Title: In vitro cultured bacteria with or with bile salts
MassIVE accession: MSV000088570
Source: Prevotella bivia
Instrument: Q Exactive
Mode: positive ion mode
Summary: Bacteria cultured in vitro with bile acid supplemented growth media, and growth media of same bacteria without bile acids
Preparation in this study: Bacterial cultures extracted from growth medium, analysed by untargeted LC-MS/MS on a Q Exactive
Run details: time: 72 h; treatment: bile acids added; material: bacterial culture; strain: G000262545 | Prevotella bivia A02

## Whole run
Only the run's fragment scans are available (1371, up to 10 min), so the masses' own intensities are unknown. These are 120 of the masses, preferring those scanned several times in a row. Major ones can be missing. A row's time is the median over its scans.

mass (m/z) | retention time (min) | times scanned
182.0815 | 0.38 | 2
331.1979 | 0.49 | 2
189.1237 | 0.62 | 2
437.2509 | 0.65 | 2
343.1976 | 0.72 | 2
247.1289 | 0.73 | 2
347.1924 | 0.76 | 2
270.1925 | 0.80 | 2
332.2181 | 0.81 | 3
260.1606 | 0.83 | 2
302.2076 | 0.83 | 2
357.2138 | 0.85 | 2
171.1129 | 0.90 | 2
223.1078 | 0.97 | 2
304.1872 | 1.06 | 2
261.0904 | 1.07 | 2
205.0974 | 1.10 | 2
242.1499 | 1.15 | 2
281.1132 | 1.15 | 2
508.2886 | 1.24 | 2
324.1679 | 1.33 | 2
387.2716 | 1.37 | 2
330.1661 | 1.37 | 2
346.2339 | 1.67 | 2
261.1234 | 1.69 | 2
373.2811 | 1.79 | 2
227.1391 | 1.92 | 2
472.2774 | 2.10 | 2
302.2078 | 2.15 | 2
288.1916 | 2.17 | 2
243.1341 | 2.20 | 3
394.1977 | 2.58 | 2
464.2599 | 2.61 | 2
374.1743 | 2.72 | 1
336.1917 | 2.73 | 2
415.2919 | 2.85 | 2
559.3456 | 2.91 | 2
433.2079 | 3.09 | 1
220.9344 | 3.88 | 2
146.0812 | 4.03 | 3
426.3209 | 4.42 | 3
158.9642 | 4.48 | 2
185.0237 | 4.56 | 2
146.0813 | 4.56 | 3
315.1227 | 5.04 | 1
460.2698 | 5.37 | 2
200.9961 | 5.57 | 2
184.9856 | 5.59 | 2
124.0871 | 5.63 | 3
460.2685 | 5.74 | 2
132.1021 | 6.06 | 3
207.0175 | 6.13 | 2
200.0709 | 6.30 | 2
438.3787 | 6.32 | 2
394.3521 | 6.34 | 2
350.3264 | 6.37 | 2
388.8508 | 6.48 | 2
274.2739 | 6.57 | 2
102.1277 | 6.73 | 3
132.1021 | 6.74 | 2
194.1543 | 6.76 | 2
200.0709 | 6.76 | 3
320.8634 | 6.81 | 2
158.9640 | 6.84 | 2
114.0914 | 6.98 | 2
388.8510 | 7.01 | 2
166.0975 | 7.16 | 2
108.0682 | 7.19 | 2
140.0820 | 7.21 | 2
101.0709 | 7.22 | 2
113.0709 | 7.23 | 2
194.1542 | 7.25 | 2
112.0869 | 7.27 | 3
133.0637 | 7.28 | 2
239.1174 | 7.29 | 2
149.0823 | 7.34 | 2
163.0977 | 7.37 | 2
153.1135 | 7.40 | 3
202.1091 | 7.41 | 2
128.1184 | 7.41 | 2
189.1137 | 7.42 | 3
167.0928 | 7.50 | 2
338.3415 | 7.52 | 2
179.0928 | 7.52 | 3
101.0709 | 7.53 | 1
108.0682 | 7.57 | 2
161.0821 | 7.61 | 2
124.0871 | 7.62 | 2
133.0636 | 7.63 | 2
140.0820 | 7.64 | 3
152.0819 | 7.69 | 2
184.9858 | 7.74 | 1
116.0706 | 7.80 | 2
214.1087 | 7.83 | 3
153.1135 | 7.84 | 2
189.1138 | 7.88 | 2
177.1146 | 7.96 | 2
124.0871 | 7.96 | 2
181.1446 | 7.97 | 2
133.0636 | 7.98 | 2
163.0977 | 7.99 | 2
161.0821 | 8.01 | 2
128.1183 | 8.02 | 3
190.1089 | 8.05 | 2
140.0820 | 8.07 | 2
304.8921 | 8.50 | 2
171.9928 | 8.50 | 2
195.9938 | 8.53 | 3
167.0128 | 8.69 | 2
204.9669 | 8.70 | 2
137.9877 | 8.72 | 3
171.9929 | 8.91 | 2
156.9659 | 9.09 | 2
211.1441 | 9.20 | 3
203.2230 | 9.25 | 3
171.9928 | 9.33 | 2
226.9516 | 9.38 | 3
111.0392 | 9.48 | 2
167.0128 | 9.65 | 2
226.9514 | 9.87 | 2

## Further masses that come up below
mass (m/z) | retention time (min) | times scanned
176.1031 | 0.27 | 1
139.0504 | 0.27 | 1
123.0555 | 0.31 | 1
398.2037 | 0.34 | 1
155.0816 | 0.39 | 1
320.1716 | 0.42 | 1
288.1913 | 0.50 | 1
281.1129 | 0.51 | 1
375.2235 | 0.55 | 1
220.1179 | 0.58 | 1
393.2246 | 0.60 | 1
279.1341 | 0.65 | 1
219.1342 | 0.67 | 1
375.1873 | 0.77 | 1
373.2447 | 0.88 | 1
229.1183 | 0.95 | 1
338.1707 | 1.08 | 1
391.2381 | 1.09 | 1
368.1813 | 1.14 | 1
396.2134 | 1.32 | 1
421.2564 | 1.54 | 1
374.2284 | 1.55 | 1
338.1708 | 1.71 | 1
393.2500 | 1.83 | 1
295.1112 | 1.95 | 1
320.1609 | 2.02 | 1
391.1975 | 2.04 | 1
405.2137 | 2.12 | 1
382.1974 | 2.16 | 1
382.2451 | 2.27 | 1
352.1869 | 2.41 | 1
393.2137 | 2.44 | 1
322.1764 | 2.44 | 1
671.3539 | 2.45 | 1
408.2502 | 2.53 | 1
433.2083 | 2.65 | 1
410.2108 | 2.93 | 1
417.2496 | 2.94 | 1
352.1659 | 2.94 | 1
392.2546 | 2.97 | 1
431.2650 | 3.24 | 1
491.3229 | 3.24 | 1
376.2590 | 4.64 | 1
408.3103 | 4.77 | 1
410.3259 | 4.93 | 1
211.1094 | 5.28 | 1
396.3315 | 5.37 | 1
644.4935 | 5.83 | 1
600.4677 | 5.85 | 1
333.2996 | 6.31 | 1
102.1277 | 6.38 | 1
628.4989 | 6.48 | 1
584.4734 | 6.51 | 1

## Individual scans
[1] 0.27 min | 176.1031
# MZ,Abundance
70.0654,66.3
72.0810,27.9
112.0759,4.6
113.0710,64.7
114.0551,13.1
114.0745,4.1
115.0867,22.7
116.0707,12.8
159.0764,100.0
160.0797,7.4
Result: Level 2: Citrulline | C6H13N3O3 | [M+H]+ | NC(=O)NCCCC(N)C(=O)O Stereochemistry is not determined.
Assigned peaks: 70.0654 C4H8N+ | 113.0710 C5H9N2O+ (loss of CH5NO2) | 114.0551 C5H8NO2+ (loss of CH6N2O) | 115.0867 C5H11N2O+ (loss of CH3NO2) | 116.0707 C5H10NO2+ from *CCCC(N)C(=O)O | 159.0764 C6H11N2O3+ (loss of NH3)

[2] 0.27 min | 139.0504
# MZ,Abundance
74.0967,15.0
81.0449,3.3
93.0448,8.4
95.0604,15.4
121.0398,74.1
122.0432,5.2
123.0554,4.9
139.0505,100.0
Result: Neutral formula C6H6N2O2 ([M+H]+); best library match Urocanic acid, SMILES O=C(O)C=Cc1c[nH]cn1.
Assigned peaks: 93.0448 C5H5N2+ (loss of CH2O2) | 95.0604 C5H7N2+ (loss of CO2) | 121.0398 C6H5N2O+ (loss of H2O) | 139.0505 C6H7N2O2+ precursor

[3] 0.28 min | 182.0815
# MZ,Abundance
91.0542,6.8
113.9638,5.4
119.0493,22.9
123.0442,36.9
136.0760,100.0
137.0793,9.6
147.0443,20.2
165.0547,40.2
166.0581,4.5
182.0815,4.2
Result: [M+H]+, C9H11NO3, NC(Cc1ccc(O)cc1)C(=O)O, Tyrosine [level 2].
Assigned peaks: 91.0542 C7H7+ (loss of C2H5NO3) | 119.0493 C8H7O+ (loss of CH5NO2) | 123.0442 C7H7O2+ (loss of C2H5NO) | 136.0760 C8H10NO+ (loss of CH2O2) | 147.0443 C9H7O2+ (loss of H2O + NH3) | 165.0547 C9H9O3+ (loss of NH3) | 182.0815 C9H12NO3+ precursor

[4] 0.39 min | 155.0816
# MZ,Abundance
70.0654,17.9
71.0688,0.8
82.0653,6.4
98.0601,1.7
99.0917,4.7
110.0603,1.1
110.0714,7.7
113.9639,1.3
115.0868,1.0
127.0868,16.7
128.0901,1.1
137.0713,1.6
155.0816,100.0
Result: Likely Cyclo-prolylglycine, O=C1NCC(=O)N2CCCC12 or a close isomer (C7H10N2O2, [M+H]+).
Assigned peaks: 70.0654 C4H8N+ (loss of C3H3NO2) | 82.0653 C5H8N+ (loss of C2H3NO2) | 98.0601 C5H8NO+ (loss of C2H3NO) | 99.0917 C5H11N2+ (loss of C2O2) | 110.0603 C6H8NO+ (loss of CH3NO) | 127.0868 C6H11N2O+ (loss of CO) | 137.0713 C7H9N2O+ (loss of H2O) | 155.0816 C7H11N2O2+ precursor

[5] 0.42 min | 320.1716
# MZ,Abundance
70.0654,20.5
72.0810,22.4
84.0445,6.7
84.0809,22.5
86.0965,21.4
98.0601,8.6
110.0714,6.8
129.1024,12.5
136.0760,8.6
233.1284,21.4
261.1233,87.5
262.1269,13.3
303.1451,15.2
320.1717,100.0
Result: Likely N=C(N)NCCCC1NC(=O)C(Cc2ccc(O)cc2)NC1=O or a close isomer (C15H21N5O3, [M+H]+).
Assigned peaks: 70.0654 C4H8N+ | 72.0810 C4H10N+ | 84.0445 C4H6NO+ | 84.0809 C5H10N+ | 86.0965 C5H12N+ | 98.0601 C5H8NO+ | 110.0714 C5H8N3+ | 129.1024 C6H13N2O+ | 136.0760 C8H10NO+ | 233.1284 C13H17N2O2+ (loss of C2H5N3O) | 261.1233 C14H17N2O3+ (loss of CH5N3) | 303.1451 C15H19N4O3+ (loss of NH3) | 320.1717 C15H22N5O3+ precursor

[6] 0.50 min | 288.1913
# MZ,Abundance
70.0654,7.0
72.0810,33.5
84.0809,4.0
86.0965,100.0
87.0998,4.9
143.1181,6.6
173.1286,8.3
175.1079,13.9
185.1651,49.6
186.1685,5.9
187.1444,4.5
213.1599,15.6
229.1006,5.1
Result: Tentatively Ile-Val-Gly, CCC(C)C(N)C(=O)NC(C(=O)NCC(=O)O)C(C)C or a related isomer (C13H25N3O4, [M+H]+).
Assigned peaks: 70.0654 C4H8N+ | 72.0810 C4H10N+ | 84.0809 C5H10N+ | 86.0965 C5H12N+ | 143.1181 C7H15N2O+ | 173.1286 C8H17N2O2+ | 175.1079 C7H15N2O3+ | 185.1651 C10H21N2O+ | 187.1444 C9H19N2O2+ | 213.1599 C11H21N2O2+ (loss of C2H5NO2)
Chance of each structure for C13H25N3O4 [M+H]+: Ile-Val-Gly, CCC(C)C(N)C(=O)NC(C(=O)NCC(=O)O)C(C)C: 0.43 | Val-Ile-Gly, CCC(C)C(NC(=O)C(N)C(C)C)C(=O)NCC(=O)O: 0.04 | none of these: 0.53

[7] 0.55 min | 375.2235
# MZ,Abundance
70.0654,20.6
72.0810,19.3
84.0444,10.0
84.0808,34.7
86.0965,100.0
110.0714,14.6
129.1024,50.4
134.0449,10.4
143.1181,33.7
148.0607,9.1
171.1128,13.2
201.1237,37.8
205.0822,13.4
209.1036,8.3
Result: Tentatively Leu-Lys-Asp, CC(C)CC(N)C(=O)NC(CCCCN)C(=O)NC(CC(=O)O)C(=O)O or a related isomer (C16H30N4O6, [M+H]+).
Assigned peaks: 70.0654 C4H8N+ | 72.0810 C4H10N+ | 84.0444 C4H6NO+ | 84.0808 C5H10N+ | 86.0965 C5H12N+ | 110.0714 C5H8N3+ | 129.1024 C6H13N2O+ | 134.0449 C4H8NO4+ | 143.1181 C7H15N2O+ | 148.0607 C5H10NO4+ | 171.1128 C8H15N2O2+ | 201.1237 C9H17N2O3+ | 205.0822 C7H13N2O5+

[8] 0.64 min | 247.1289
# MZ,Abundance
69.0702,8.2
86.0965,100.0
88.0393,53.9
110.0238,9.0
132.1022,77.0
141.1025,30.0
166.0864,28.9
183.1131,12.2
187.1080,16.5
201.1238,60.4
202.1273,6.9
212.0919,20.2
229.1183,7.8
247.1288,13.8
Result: Level 2: aspartylleucine | C10H18N2O5 | [M+H]+ | OC(=O)C(CC(C)C)NC(=O)C(N)CC(=O)O Regioisomers cannot be ruled out by MS2.
Assigned peaks: 69.0702 C5H9+ | 86.0965 C5H12N+ | 88.0393 C3H6NO2+ | 110.0238 C5H4NO2+ | 132.1022 C6H14NO2+ | 141.1025 C7H13N2O+ | 166.0864 C9H12NO2+ | 183.1131 C9H15N2O2+ (loss of CH2O2 + H2O) | 187.1080 C8H15N2O3+ (loss of C2H4O2) | 201.1238 C9H17N2O3+ (loss of CH2O2) | 212.0919 C10H14NO4+ (loss of H2O + NH3) | 229.1183 C10H17N2O4+ (loss of H2O) | 247.1288 C10H19N2O5+ precursor

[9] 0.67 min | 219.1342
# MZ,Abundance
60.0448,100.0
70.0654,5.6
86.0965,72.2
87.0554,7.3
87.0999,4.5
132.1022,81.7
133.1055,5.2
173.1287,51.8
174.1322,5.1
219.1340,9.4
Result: C9H18N2O4, seen as [M+H]+. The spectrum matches Serylleucine, CC(C)CC(NC(=O)C(N)CO)C(=O)O (MSI level 2). A positional isomer or stereoisomer could give the same spectrum.
Assigned peaks: 60.0448 C2H6NO+ | 70.0654 C4H8N+ | 86.0965 C5H12N+ | 87.0554 C3H7N2O+ | 132.1022 C6H14NO2+ (loss of C3H5NO2) | 173.1287 C8H17N2O2+ (loss of CH2O2) | 219.1340 C9H19N2O4+ precursor

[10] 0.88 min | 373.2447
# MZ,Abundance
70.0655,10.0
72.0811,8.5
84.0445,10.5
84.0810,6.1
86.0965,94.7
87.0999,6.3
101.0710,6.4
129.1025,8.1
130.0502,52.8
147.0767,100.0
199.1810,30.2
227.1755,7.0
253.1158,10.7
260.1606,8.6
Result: Tentatively Ile-Ile-Gln, CCC(C)C(N)C(=O)NC(C(=O)NC(CCC(N)=O)C(=O)O)C(C)CC or a related isomer (C17H32N4O5, [M+H]+).
Assigned peaks: 70.0655 C4H8N+ | 72.0811 C4H10N+ | 84.0445 C4H6NO+ | 84.0810 C5H10N+ | 86.0965 C5H12N+ | 101.0710 C4H9N2O+ | 129.1025 C6H13N2O+ | 130.0502 C5H8NO3+ | 147.0767 C5H11N2O3+ | 199.1810 C11H23N2O+ | 227.1755 C12H23N2O2+ | 260.1606 C11H22N3O4+
Chance of each structure for C17H32N4O5 [M+H]+: Ile-Ile-Gln, CCC(C)C(N)C(=O)NC(C(=O)NC(CCC(N)=O)C(=O)O)C(C)CC: 0.12 | Ile-Leu-Gln, CCC(C)C(N)C(=O)NC(CC(C)C)C(=O)NC(CCC(N)=O)C(=O)O: 0.04 | Leu-Leu-Gln, CC(C)CC(N)C(=O)NC(CC(C)C)C(=O)NC(CCC(N)=O)C(=O)O: 0.03 | none of these: 0.81

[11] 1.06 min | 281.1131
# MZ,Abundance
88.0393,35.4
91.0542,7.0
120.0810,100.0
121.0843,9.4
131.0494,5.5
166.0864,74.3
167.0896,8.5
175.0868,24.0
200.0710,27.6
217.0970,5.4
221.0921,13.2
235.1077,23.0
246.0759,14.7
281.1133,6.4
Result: Putatively Asp-Phe (C13H16N2O5, [M+H]+): NC(CC(=O)O)C(O)=NC(Cc1ccccc1)C(=O)O.
Assigned peaks: 88.0393 C3H6NO2+ | 91.0542 C7H7+ benzyl/tropylium | 120.0810 C8H10N+ phenylalanine immonium | 131.0494 C9H7O+ | 166.0864 C9H12NO2+ | 175.0868 C10H11N2O+ | 200.0710 C12H10NO2+ | 217.0970 C12H13N2O2+ (loss of CH2O2 + H2O) | 221.0921 C11H13N2O3+ from *C(N)C(O)=NC(Cc1ccccc1)C(=O)O | 235.1077 C12H15N2O3+ (loss of CH2O2) | 246.0759 C13H12NO4+ (loss of H2O + NH3) | 281.1133 C13H17N2O5+ precursor

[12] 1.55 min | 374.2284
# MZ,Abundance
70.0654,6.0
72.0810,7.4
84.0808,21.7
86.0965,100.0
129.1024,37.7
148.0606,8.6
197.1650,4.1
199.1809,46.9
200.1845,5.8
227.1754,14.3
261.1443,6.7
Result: Tentatively Ile-Ile-Glu, CCC(C)C(N)C(=O)NC(C(=O)NC(CCC(=O)O)C(=O)O)C(C)CC or a related isomer (C17H31N3O6, [M+H]+).
Assigned peaks: 70.0654 C4H8N+ | 72.0810 C4H10N+ | 84.0808 C5H10N+ | 86.0965 C5H12N+ | 129.1024 C6H13N2O+ | 148.0606 C5H10NO4+ | 197.1650 C11H21N2O+ | 199.1809 C11H23N2O+ | 227.1754 C12H23N2O2+ | 261.1443 C11H21N2O5+
Chance of each structure for C17H31N3O6 [M+H]+: Ile-Ile-Glu, CCC(C)C(N)C(=O)NC(C(=O)NC(CCC(=O)O)C(=O)O)C(C)CC: 0.16 | Leu-Leu-Glu, CC(C)CC(N)C(=O)NC(CC(C)C)C(=O)NC(CCC(=O)O)C(=O)O: 0.10 | Ile-Leu-Glu, CCC(C)C(N)C(=O)NC(CC(C)C)C(=O)NC(CCC(=O)O)C(=O)O: 0.07 | Leu-Ile-Glu, CCC(C)C(NC(=O)C(N)CC(C)C)C(=O)NC(CCC(=O)O)C(=O)O: 0.05 | none of these: 0.62

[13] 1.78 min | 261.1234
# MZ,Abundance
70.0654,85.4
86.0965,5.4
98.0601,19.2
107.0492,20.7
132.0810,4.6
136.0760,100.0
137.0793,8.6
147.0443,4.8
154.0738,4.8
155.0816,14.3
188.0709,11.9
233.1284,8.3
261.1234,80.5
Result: C14H16N2O3, seen as [M+H]+. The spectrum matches cyclo(tyrosyl-prolyl), O=C1C(Cc2ccc(O)cc2)N=C(O)C2CCCN12 (MSI level 2).
Assigned peaks: 70.0654 C4H8N+ pyrrolinium (proline/pyrrolidine immonium) | 98.0601 C5H8NO+ | 107.0492 C7H7O+ hydroxybenzyl | 136.0760 C8H10NO+ tyrosine immonium | 147.0443 C9H7O2+ | 155.0816 C7H11N2O2+ from *C1N=C(O)C2CCCN2C1=O | 233.1284 C13H17N2O2+ (loss of CO) | 261.1234 C14H17N2O3+ precursor

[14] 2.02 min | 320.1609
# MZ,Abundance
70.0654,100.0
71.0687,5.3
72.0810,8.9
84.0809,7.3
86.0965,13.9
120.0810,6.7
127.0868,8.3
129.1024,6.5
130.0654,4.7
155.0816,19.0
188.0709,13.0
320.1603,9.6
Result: Tentatively Pro-Gly-Phe, O=C(CNC(=O)C1CCCN1)NC(Cc1ccccc1)C(=O)O or a related isomer (C16H21N3O4, [M+H]+).
Assigned peaks: 70.0654 C4H8N+ | 72.0810 C4H10N+ | 84.0809 C5H10N+ | 86.0965 C5H12N+ | 120.0810 C8H10N+ | 127.0868 C6H11N2O+ | 129.1024 C6H13N2O+ | 130.0654 C9H8N+ | 155.0816 C7H11N2O2+ | 188.0709 C11H10NO2+ | 320.1603 C16H22N3O4+ precursor

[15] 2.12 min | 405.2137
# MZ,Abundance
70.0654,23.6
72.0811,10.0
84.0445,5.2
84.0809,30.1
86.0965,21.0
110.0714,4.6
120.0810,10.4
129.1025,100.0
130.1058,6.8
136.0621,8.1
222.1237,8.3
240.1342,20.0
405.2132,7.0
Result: Tentatively Glu-Lys-Phe, NCCCCC(NC(=O)C(N)CCC(=O)O)C(=O)NC(Cc1ccccc1)C(=O)O or a related isomer (C20H30N4O6, [M+H-H2O]+).
Assigned peaks: 70.0654 C4H8N+ | 72.0811 C4H10N+ | 84.0445 C4H6NO+ | 84.0809 C5H10N+ | 86.0965 C5H12N+ | 110.0714 C5H8N3+ | 120.0810 C8H10N+ | 129.1025 C6H13N2O+ | 222.1237 C11H16N3O2+ | 240.1342 C11H18N3O3+ | 405.2132 C20H29N4O5+ precursor
Chance of each structure for C20H30N4O6 [M+H-H2O]+: Glu-Lys-Phe, NCCCCC(NC(=O)C(N)CCC(=O)O)C(=O)NC(Cc1ccccc1)C(=O)O: 0.18 | none of these: 0.82

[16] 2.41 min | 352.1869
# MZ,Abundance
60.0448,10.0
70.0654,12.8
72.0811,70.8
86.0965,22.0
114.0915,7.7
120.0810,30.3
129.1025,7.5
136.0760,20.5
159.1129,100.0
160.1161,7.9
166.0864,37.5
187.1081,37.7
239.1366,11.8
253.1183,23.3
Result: Tentatively Val-Ser-Phe, CC(C)C(N)C(=O)NC(CO)C(=O)NC(Cc1ccccc1)C(=O)O or a related isomer (C17H25N3O5, [M+H]+). Class: Polypeptides.
Assigned peaks: 60.0448 C2H6NO+ | 70.0654 C4H8N+ | 72.0811 C4H10N+ | 86.0965 C5H12N+ | 114.0915 C6H12NO+ | 120.0810 C8H10N+ | 129.1025 C6H13N2O+ | 136.0760 C8H10NO+ | 159.1129 C7H15N2O2+ | 166.0864 C9H12NO2+ | 187.1081 C8H15N2O3+ | 253.1183 C12H17N2O4+ (loss of C5H9NO)

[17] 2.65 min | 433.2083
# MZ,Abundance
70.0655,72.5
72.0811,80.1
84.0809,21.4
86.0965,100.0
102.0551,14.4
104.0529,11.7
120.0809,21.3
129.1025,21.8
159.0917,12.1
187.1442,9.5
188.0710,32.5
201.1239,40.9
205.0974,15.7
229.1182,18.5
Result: Tentatively CC(C)C(N)C(=O)NC(CCC(=O)O)C(=O)NC(Cc1c[nH]c2ccccc12)C(=O)O or a related isomer (C21H28N4O6, [M+H]+). Class: Polypeptides.
Assigned peaks: 70.0655 C4H8N+ | 72.0811 C4H10N+ | 84.0809 C5H10N+ | 86.0965 C5H12N+ | 102.0551 C4H8NO2+ | 120.0809 C8H10N+ | 129.1025 C6H13N2O+ | 159.0917 C10H11N2+ | 187.1442 C9H19N2O2+ | 188.0710 C11H10NO2+ | 201.1239 C9H17N2O3+ | 205.0974 C11H13N2O2+ | 229.1182 C10H17N2O4+
Chance of each structure for C21H28N4O6 [M+H]+: CC(C)C(N)C(=O)NC(CCC(=O)O)C(=O)NC(Cc1c[nH]c2ccccc12)C(=O)O: 0.34 | CC(C)C(NC(=O)C(N)CCC(=O)O)C(=O)NC(Cc1c[nH]c2ccccc12)C(=O)O: 0.07 | none of these: 0.59

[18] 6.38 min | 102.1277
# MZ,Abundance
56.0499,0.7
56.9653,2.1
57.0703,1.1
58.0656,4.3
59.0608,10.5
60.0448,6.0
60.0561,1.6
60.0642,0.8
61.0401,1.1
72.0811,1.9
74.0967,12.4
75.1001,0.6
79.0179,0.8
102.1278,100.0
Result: [M+H]+ of C6H15N, probably Triethylamine, CCN(CC)CC.

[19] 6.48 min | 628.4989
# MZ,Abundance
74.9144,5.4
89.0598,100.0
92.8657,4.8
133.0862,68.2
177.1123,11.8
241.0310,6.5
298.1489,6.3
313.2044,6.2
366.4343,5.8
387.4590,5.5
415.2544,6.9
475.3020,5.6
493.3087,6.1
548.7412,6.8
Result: Tentatively CCCCCCCCCCCCCCOCCOCCOCCOCCOCCOCCOCCOCCOCCO or a related isomer (C32H66O10, [M+NH4]+). Class: Organooxygen compounds.
Assigned peaks: 89.0598 C4H9O2+ | 133.0862 C6H13O3+ | 177.1123 C8H17O4+ | 298.1489 C11H24NO8+ | 415.2544 C18H39O10+

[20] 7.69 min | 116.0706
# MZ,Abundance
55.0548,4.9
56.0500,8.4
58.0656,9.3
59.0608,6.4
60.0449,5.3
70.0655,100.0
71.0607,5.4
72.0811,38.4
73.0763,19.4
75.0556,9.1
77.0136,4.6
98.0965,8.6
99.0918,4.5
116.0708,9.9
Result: [M+H]+ of C5H9NO2, probably Proline, O=C(O)C1CCCN1.
Assigned peaks: 55.0548 C4H7+ (loss of CH3NO2) | 56.0500 C3H6N+ (loss of C2H4O2) | 58.0656 C3H8N+ (loss of C2H2O2) | 60.0449 C2H6NO+ (loss of C3H4O) | 70.0655 C4H8N+ pyrrolinium (proline/pyrrolidine immonium) | 72.0811 C4H10N+ (loss of CO2) | 116.0708 C5H10NO2+ precursor
Chance of each structure for C5H9NO2 [M+H]+: Proline, O=C(O)C1CCCN1: 0.71 | 2-(prop-1-enylamino)acetic acid, CC=CNCC(=O)O: 0.05 | none of these: 0.24

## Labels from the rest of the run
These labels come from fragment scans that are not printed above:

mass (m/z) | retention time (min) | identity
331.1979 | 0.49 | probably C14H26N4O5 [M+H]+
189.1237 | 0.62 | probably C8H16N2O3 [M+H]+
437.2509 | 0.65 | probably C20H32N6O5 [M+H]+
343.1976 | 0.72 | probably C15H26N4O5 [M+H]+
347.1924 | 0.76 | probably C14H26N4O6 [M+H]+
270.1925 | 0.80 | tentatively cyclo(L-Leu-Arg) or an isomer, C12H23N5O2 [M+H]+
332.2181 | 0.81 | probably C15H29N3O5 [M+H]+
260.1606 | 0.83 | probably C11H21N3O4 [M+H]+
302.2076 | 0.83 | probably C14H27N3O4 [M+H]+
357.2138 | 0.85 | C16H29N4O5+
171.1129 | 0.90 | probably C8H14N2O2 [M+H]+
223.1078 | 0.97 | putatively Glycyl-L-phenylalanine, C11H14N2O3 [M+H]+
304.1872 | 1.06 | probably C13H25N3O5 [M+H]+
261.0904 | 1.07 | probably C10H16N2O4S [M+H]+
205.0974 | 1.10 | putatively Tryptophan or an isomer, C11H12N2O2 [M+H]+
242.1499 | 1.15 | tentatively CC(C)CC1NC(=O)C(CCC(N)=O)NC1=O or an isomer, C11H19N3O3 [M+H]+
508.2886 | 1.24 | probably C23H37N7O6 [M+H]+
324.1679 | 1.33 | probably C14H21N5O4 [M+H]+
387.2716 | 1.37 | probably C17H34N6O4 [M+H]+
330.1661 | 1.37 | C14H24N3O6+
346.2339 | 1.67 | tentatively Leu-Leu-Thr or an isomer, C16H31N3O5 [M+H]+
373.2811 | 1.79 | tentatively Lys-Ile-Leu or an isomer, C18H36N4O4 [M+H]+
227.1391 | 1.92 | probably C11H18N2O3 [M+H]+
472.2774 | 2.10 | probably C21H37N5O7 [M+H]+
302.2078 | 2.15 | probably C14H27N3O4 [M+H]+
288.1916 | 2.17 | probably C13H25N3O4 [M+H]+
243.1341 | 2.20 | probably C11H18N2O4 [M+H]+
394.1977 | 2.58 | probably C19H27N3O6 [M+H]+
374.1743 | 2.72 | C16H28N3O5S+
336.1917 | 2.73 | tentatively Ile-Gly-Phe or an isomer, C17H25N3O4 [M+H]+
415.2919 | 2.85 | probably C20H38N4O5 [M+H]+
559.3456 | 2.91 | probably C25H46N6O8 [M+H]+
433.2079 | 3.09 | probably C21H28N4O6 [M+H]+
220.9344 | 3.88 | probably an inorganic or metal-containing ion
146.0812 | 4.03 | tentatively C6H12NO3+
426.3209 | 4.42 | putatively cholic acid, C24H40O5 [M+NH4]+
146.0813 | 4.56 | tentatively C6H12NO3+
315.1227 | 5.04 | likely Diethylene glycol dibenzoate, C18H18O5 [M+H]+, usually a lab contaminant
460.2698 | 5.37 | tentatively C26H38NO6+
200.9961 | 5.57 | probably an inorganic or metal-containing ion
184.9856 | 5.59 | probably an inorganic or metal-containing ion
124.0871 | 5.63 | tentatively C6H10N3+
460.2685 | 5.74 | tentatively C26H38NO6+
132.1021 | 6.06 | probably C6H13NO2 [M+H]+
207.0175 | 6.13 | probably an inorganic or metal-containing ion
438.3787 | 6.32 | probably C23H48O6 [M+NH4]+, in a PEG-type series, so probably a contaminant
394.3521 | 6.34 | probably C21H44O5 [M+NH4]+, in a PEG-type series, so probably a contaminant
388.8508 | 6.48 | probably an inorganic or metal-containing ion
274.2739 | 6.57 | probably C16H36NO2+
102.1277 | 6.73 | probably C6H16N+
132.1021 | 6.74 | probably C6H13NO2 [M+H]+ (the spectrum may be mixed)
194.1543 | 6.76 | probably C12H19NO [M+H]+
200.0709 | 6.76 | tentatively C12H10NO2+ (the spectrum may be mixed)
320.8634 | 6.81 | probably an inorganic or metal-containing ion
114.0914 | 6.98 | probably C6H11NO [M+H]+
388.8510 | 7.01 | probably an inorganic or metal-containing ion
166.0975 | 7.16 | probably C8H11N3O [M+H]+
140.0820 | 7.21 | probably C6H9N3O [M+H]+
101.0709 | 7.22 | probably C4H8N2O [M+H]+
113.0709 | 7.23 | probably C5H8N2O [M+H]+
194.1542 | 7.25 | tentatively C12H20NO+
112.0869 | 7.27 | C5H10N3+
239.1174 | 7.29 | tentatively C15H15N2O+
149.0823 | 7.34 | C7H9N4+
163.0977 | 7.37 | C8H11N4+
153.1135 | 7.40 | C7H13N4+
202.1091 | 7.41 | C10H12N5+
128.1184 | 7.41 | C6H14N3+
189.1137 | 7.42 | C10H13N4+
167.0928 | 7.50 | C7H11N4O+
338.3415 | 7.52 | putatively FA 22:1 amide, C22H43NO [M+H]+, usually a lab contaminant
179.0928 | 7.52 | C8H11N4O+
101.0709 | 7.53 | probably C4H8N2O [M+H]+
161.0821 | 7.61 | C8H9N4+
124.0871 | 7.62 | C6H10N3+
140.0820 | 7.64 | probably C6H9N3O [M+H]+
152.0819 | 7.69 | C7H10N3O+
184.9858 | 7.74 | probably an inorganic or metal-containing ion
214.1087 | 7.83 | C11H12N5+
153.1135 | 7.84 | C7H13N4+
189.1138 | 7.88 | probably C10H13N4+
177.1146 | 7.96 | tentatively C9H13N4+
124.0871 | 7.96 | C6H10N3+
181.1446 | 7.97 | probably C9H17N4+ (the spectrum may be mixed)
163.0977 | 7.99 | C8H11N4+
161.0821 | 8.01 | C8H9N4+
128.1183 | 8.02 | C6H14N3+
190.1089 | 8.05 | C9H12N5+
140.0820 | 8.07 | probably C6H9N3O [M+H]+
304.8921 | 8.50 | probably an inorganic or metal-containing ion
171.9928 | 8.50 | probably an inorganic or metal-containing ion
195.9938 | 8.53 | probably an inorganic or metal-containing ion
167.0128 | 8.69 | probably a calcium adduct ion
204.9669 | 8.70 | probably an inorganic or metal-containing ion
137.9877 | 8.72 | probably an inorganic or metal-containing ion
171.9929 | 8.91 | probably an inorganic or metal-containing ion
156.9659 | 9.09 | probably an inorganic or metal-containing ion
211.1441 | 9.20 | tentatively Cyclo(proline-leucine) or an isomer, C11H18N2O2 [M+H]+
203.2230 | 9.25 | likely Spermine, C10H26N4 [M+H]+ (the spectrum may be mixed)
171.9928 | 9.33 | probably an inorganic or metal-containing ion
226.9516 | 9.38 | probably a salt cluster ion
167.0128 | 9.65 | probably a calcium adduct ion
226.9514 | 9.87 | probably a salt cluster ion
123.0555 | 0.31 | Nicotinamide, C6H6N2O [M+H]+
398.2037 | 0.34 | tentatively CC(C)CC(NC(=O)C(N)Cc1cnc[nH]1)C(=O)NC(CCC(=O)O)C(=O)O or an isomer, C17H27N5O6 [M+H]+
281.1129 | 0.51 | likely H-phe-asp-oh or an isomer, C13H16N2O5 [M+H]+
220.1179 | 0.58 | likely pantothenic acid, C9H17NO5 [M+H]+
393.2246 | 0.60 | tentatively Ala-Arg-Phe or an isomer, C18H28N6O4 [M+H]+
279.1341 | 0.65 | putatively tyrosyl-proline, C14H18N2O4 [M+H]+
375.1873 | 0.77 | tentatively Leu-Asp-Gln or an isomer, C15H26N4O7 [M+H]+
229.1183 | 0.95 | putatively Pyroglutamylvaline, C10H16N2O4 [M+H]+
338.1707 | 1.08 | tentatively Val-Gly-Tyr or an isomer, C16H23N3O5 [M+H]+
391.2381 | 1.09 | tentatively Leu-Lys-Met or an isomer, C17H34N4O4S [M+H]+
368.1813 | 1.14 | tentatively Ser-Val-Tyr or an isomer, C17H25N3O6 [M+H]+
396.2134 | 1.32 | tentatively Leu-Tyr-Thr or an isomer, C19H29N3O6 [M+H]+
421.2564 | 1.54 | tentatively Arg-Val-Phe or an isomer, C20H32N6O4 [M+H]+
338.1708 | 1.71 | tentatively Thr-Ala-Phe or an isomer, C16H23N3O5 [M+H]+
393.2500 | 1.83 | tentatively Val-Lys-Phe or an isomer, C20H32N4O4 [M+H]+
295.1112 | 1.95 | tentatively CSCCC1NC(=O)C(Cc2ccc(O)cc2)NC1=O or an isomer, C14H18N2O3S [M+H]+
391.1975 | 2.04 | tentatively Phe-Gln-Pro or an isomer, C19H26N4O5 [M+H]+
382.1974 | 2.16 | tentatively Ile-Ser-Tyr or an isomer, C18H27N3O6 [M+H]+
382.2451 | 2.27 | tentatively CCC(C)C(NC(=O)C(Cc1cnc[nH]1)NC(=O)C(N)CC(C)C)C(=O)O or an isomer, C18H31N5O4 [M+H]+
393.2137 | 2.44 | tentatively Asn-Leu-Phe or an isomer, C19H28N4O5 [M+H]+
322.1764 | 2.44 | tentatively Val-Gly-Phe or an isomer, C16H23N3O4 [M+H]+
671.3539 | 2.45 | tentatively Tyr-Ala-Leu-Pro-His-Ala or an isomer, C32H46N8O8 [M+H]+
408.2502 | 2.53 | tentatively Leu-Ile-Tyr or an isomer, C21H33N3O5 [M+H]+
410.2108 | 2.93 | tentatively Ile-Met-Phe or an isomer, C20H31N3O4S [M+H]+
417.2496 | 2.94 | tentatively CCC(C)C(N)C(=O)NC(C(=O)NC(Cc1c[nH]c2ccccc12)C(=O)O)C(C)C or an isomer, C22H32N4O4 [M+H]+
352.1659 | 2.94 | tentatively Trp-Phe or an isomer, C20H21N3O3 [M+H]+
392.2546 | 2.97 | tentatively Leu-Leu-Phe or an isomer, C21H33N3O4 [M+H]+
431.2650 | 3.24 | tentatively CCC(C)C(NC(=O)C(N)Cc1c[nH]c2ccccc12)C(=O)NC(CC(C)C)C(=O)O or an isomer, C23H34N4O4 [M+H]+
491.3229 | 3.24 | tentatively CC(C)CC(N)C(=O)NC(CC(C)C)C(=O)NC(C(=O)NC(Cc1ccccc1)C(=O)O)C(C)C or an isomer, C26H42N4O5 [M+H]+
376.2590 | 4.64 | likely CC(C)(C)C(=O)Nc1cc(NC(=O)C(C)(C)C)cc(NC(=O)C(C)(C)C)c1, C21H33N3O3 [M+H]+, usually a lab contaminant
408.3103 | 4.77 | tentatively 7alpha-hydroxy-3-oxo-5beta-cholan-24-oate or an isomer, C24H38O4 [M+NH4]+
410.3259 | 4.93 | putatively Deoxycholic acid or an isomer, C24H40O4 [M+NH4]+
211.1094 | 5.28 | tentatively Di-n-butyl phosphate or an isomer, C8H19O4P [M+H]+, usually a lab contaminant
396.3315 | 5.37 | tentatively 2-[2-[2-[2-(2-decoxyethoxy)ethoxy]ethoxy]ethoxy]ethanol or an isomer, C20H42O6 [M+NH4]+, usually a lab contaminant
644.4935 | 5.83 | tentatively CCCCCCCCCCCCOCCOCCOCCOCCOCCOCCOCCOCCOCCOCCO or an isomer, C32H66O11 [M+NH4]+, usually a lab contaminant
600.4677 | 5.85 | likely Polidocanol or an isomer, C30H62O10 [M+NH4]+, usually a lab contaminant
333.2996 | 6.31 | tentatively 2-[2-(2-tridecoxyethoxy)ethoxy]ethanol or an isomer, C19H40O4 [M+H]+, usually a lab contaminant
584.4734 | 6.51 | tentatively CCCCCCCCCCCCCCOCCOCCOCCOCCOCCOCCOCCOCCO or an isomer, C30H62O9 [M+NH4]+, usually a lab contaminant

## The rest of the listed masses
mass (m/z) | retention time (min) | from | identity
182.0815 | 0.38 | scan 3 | putatively Tyrosine, C9H11NO3 [M+H]+
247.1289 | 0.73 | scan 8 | putatively aspartylleucine or an isomer, C10H18N2O5 [M+H]+
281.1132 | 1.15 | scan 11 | putatively Asp-Phe, C13H16N2O5 [M+H]+
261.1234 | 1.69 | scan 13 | putatively cyclo(tyrosyl-prolyl), C14H16N2O3 [M+H]+
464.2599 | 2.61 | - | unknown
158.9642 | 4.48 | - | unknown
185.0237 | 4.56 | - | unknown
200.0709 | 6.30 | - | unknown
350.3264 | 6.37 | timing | probably [M+NH4]+ of the molecule that gives 333.2996 (tentatively 2-[2-(2-tridecoxyethoxy)ethoxy]ethanol or an isomer), usually a lab contaminant
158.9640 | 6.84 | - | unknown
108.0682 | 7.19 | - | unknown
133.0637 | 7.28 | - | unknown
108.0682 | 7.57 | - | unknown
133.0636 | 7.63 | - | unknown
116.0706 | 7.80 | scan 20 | likely Proline, C5H9NO2 [M+H]+
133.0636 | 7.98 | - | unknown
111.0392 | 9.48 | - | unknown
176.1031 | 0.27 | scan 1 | putatively Citrulline, C6H13N3O3 [M+H]+
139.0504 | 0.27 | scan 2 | putatively Urocanic acid, C6H6N2O2 [M+H]+
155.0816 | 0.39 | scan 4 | likely Cyclo-prolylglycine or an isomer, C7H10N2O2 [M+H]+
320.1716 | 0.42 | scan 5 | likely N=C(N)NCCCC1NC(=O)C(Cc2ccc(O)cc2)NC1=O or an isomer, C15H21N5O3 [M+H]+
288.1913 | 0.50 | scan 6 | tentatively Ile-Val-Gly or an isomer, C13H25N3O4 [M+H]+
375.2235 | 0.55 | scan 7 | tentatively Leu-Lys-Asp or an isomer, C16H30N4O6 [M+H]+
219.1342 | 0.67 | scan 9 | putatively Serylleucine or an isomer, C9H18N2O4 [M+H]+
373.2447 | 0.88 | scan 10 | tentatively Ile-Ile-Gln or an isomer, C17H32N4O5 [M+H]+
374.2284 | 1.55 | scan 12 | tentatively Ile-Ile-Glu or an isomer, C17H31N3O6 [M+H]+
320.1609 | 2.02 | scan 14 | tentatively Pro-Gly-Phe or an isomer, C16H21N3O4 [M+H]+
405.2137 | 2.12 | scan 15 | tentatively Glu-Lys-Phe or an isomer, C20H30N4O6 [M+H-H2O]+
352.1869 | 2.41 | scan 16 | tentatively Val-Ser-Phe or an isomer, C17H25N3O5 [M+H]+
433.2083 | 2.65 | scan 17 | tentatively CC(C)C(N)C(=O)NC(CCC(=O)O)C(=O)NC(Cc1c[nH]c2ccccc12)C(=O)O or an isomer, C21H28N4O6 [M+H]+
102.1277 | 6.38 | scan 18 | likely Triethylamine, C6H15N [M+H]+, usually a lab contaminant
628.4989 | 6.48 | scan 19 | tentatively CCCCCCCCCCCCCCOCCOCCOCCOCCOCCOCCOCCOCCOCCO or an isomer, C32H66O10 [M+NH4]+, usually a lab contaminant

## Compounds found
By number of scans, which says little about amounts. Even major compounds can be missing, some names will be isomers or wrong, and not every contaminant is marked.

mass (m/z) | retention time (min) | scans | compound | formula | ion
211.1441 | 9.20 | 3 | tentatively Cyclo(proline-leucine) or an isomer | C11H18N2O2 | [M+H]+
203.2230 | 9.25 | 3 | likely Spermine (the spectrum may be mixed) | C10H26N4 | [M+H]+
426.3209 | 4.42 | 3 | putatively cholic acid | C24H40O5 | [M+NH4]+
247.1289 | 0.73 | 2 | putatively aspartylleucine or an isomer | C10H18N2O5 | [M+H]+
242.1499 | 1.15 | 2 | tentatively CC(C)CC1NC(=O)C(CCC(N)=O)NC1=O or an isomer | C11H19N3O3 | [M+H]+
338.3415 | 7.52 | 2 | putatively FA 22:1 amide, usually a lab contaminant | C22H43NO | [M+H]+
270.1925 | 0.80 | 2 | tentatively cyclo(L-Leu-Arg) or an isomer | C12H23N5O2 | [M+H]+
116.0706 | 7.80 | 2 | likely Proline | C5H9NO2 | [M+H]+
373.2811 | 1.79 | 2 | tentatively Lys-Ile-Leu or an isomer | C18H36N4O4 | [M+H]+
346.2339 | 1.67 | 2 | tentatively Leu-Leu-Thr or an isomer | C16H31N3O5 | [M+H]+
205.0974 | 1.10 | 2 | putatively Tryptophan or an isomer | C11H12N2O2 | [M+H]+
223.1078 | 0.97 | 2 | putatively Glycyl-L-phenylalanine | C11H14N2O3 | [M+H]+
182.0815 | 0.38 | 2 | putatively Tyrosine | C9H11NO3 | [M+H]+
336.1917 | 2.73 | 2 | tentatively Ile-Gly-Phe or an isomer | C17H25N3O4 | [M+H]+
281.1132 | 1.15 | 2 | putatively Asp-Phe | C13H16N2O5 | [M+H]+
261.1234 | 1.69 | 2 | putatively cyclo(tyrosyl-prolyl) | C14H16N2O3 | [M+H]+
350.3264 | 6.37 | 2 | tentatively 2-[2-(2-tridecoxyethoxy)ethoxy]ethanol or an isomer, usually a lab contaminant | C19H40O4 | probably [M+NH4]+
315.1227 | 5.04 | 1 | likely Diethylene glycol dibenzoate, usually a lab contaminant | C18H18O5 | [M+H]+
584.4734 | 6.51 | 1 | tentatively CCCCCCCCCCCCCCOCCOCCOCCOCCOCCOCCOCCOCCO or an isomer, usually a lab contaminant | C30H62O9 | [M+NH4]+
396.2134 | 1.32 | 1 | tentatively Leu-Tyr-Thr or an isomer | C19H29N3O6 | [M+H]+
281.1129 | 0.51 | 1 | likely H-phe-asp-oh or an isomer | C13H16N2O5 | [M+H]+
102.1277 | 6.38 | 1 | likely Triethylamine, usually a lab contaminant | C6H15N | [M+H]+
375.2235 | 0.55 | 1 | tentatively Leu-Lys-Asp or an isomer | C16H30N4O6 | [M+H]+
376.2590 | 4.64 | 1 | likely CC(C)(C)C(=O)Nc1cc(NC(=O)C(C)(C)C)cc(NC(=O)C(C)(C)C)c1, usually a lab contaminant | C21H33N3O3 | [M+H]+
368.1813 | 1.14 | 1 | tentatively Ser-Val-Tyr or an isomer | C17H25N3O6 | [M+H]+
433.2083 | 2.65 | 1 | tentatively CC(C)C(N)C(=O)NC(CCC(=O)O)C(=O)NC(Cc1c[nH]c2ccccc12)C(=O)O or an isomer | C21H28N4O6 | [M+H]+
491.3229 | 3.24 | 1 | tentatively CC(C)CC(N)C(=O)NC(CC(C)C)C(=O)NC(C(=O)NC(Cc1ccccc1)C(=O)O)C(C)C or an isomer | C26H42N4O5 | [M+H]+
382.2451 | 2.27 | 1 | tentatively CCC(C)C(NC(=O)C(Cc1cnc[nH]1)NC(=O)C(N)CC(C)C)C(=O)O or an isomer | C18H31N5O4 | [M+H]+
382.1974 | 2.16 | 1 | tentatively Ile-Ser-Tyr or an isomer | C18H27N3O6 | [M+H]+
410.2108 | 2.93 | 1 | tentatively Ile-Met-Phe or an isomer | C20H31N3O4S | [M+H]+
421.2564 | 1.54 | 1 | tentatively Arg-Val-Phe or an isomer | C20H32N6O4 | [M+H]+
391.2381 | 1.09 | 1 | tentatively Leu-Lys-Met or an isomer | C17H34N4O4S | [M+H]+
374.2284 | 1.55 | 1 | tentatively Ile-Ile-Glu or an isomer | C17H31N3O6 | [M+H]+
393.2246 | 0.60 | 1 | tentatively Ala-Arg-Phe or an isomer | C18H28N6O4 | [M+H]+
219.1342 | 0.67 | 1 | putatively Serylleucine or an isomer | C9H18N2O4 | [M+H]+
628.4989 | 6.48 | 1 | tentatively CCCCCCCCCCCCCCOCCOCCOCCOCCOCCOCCOCCOCCOCCO or an isomer, usually a lab contaminant | C32H66O10 | [M+NH4]+
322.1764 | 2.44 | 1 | tentatively Val-Gly-Phe or an isomer | C16H23N3O4 | [M+H]+
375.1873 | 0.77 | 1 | tentatively Leu-Asp-Gln or an isomer | C15H26N4O7 | [M+H]+
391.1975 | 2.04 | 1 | tentatively Phe-Gln-Pro or an isomer | C19H26N4O5 | [M+H]+
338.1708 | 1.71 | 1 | tentatively Thr-Ala-Phe or an isomer | C16H23N3O5 | [M+H]+
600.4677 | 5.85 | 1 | likely Polidocanol or an isomer, usually a lab contaminant | C30H62O10 | [M+NH4]+
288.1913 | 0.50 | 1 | tentatively Ile-Val-Gly or an isomer | C13H25N3O4 | [M+H]+
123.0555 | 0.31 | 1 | Nicotinamide | C6H6N2O | [M+H]+
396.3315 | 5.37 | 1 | tentatively 2-[2-[2-[2-(2-decoxyethoxy)ethoxy]ethoxy]ethoxy]ethanol or an isomer, usually a lab contaminant | C20H42O6 | [M+NH4]+
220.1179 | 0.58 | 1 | likely pantothenic acid | C9H17NO5 | [M+H]+
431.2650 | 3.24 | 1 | tentatively CCC(C)C(NC(=O)C(N)Cc1c[nH]c2ccccc12)C(=O)NC(CC(C)C)C(=O)O or an isomer | C23H34N4O4 | [M+H]+
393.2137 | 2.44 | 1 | tentatively Asn-Leu-Phe or an isomer | C19H28N4O5 | [M+H]+
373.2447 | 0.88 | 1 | tentatively Ile-Ile-Gln or an isomer | C17H32N4O5 | [M+H]+
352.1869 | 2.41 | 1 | tentatively Val-Ser-Phe or an isomer | C17H25N3O5 | [M+H]+
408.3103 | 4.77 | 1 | tentatively 7alpha-hydroxy-3-oxo-5beta-cholan-24-oate or an isomer | C24H38O4 | [M+NH4]+
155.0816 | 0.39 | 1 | likely Cyclo-prolylglycine or an isomer | C7H10N2O2 | [M+H]+
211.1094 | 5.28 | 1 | tentatively Di-n-butyl phosphate or an isomer, usually a lab contaminant | C8H19O4P | [M+H]+
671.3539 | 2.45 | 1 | tentatively Tyr-Ala-Leu-Pro-His-Ala or an isomer | C32H46N8O8 | [M+H]+
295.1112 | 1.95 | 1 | tentatively CSCCC1NC(=O)C(Cc2ccc(O)cc2)NC1=O or an isomer | C14H18N2O3S | [M+H]+
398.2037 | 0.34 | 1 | tentatively CC(C)CC(NC(=O)C(N)Cc1cnc[nH]1)C(=O)NC(CCC(=O)O)C(=O)O or an isomer | C17H27N5O6 | [M+H]+
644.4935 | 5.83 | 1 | tentatively CCCCCCCCCCCCOCCOCCOCCOCCOCCOCCOCCOCCOCCOCCO or an isomer, usually a lab contaminant | C32H66O11 | [M+NH4]+
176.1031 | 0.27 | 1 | putatively Citrulline | C6H13N3O3 | [M+H]+
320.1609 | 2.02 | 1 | tentatively Pro-Gly-Phe or an isomer | C16H21N3O4 | [M+H]+
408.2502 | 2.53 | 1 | tentatively Leu-Ile-Tyr or an isomer | C21H33N3O5 | [M+H]+
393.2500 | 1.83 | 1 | tentatively Val-Lys-Phe or an isomer | C20H32N4O4 | [M+H]+
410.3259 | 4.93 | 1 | putatively Deoxycholic acid or an isomer | C24H40O4 | [M+NH4]+
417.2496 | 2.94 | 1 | tentatively CCC(C)C(N)C(=O)NC(C(=O)NC(Cc1c[nH]c2ccccc12)C(=O)O)C(C)C or an isomer | C22H32N4O4 | [M+H]+
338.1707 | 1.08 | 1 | tentatively Val-Gly-Tyr or an isomer | C16H23N3O5 | [M+H]+
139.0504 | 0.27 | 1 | putatively Urocanic acid | C6H6N2O2 | [M+H]+
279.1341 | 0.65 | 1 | putatively tyrosyl-proline | C14H18N2O4 | [M+H]+
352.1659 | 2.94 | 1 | tentatively Trp-Phe or an isomer | C20H21N3O3 | [M+H]+
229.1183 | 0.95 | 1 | putatively Pyroglutamylvaline | C10H16N2O4 | [M+H]+
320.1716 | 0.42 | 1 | likely N=C(N)NCCCC1NC(=O)C(Cc2ccc(O)cc2)NC1=O or an isomer | C15H21N5O3 | [M+H]+
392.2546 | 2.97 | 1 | tentatively Leu-Leu-Phe or an isomer | C21H33N3O4 | [M+H]+
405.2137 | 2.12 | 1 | tentatively Glu-Lys-Phe or an isomer | C20H30N4O6 | [M+H-H2O]+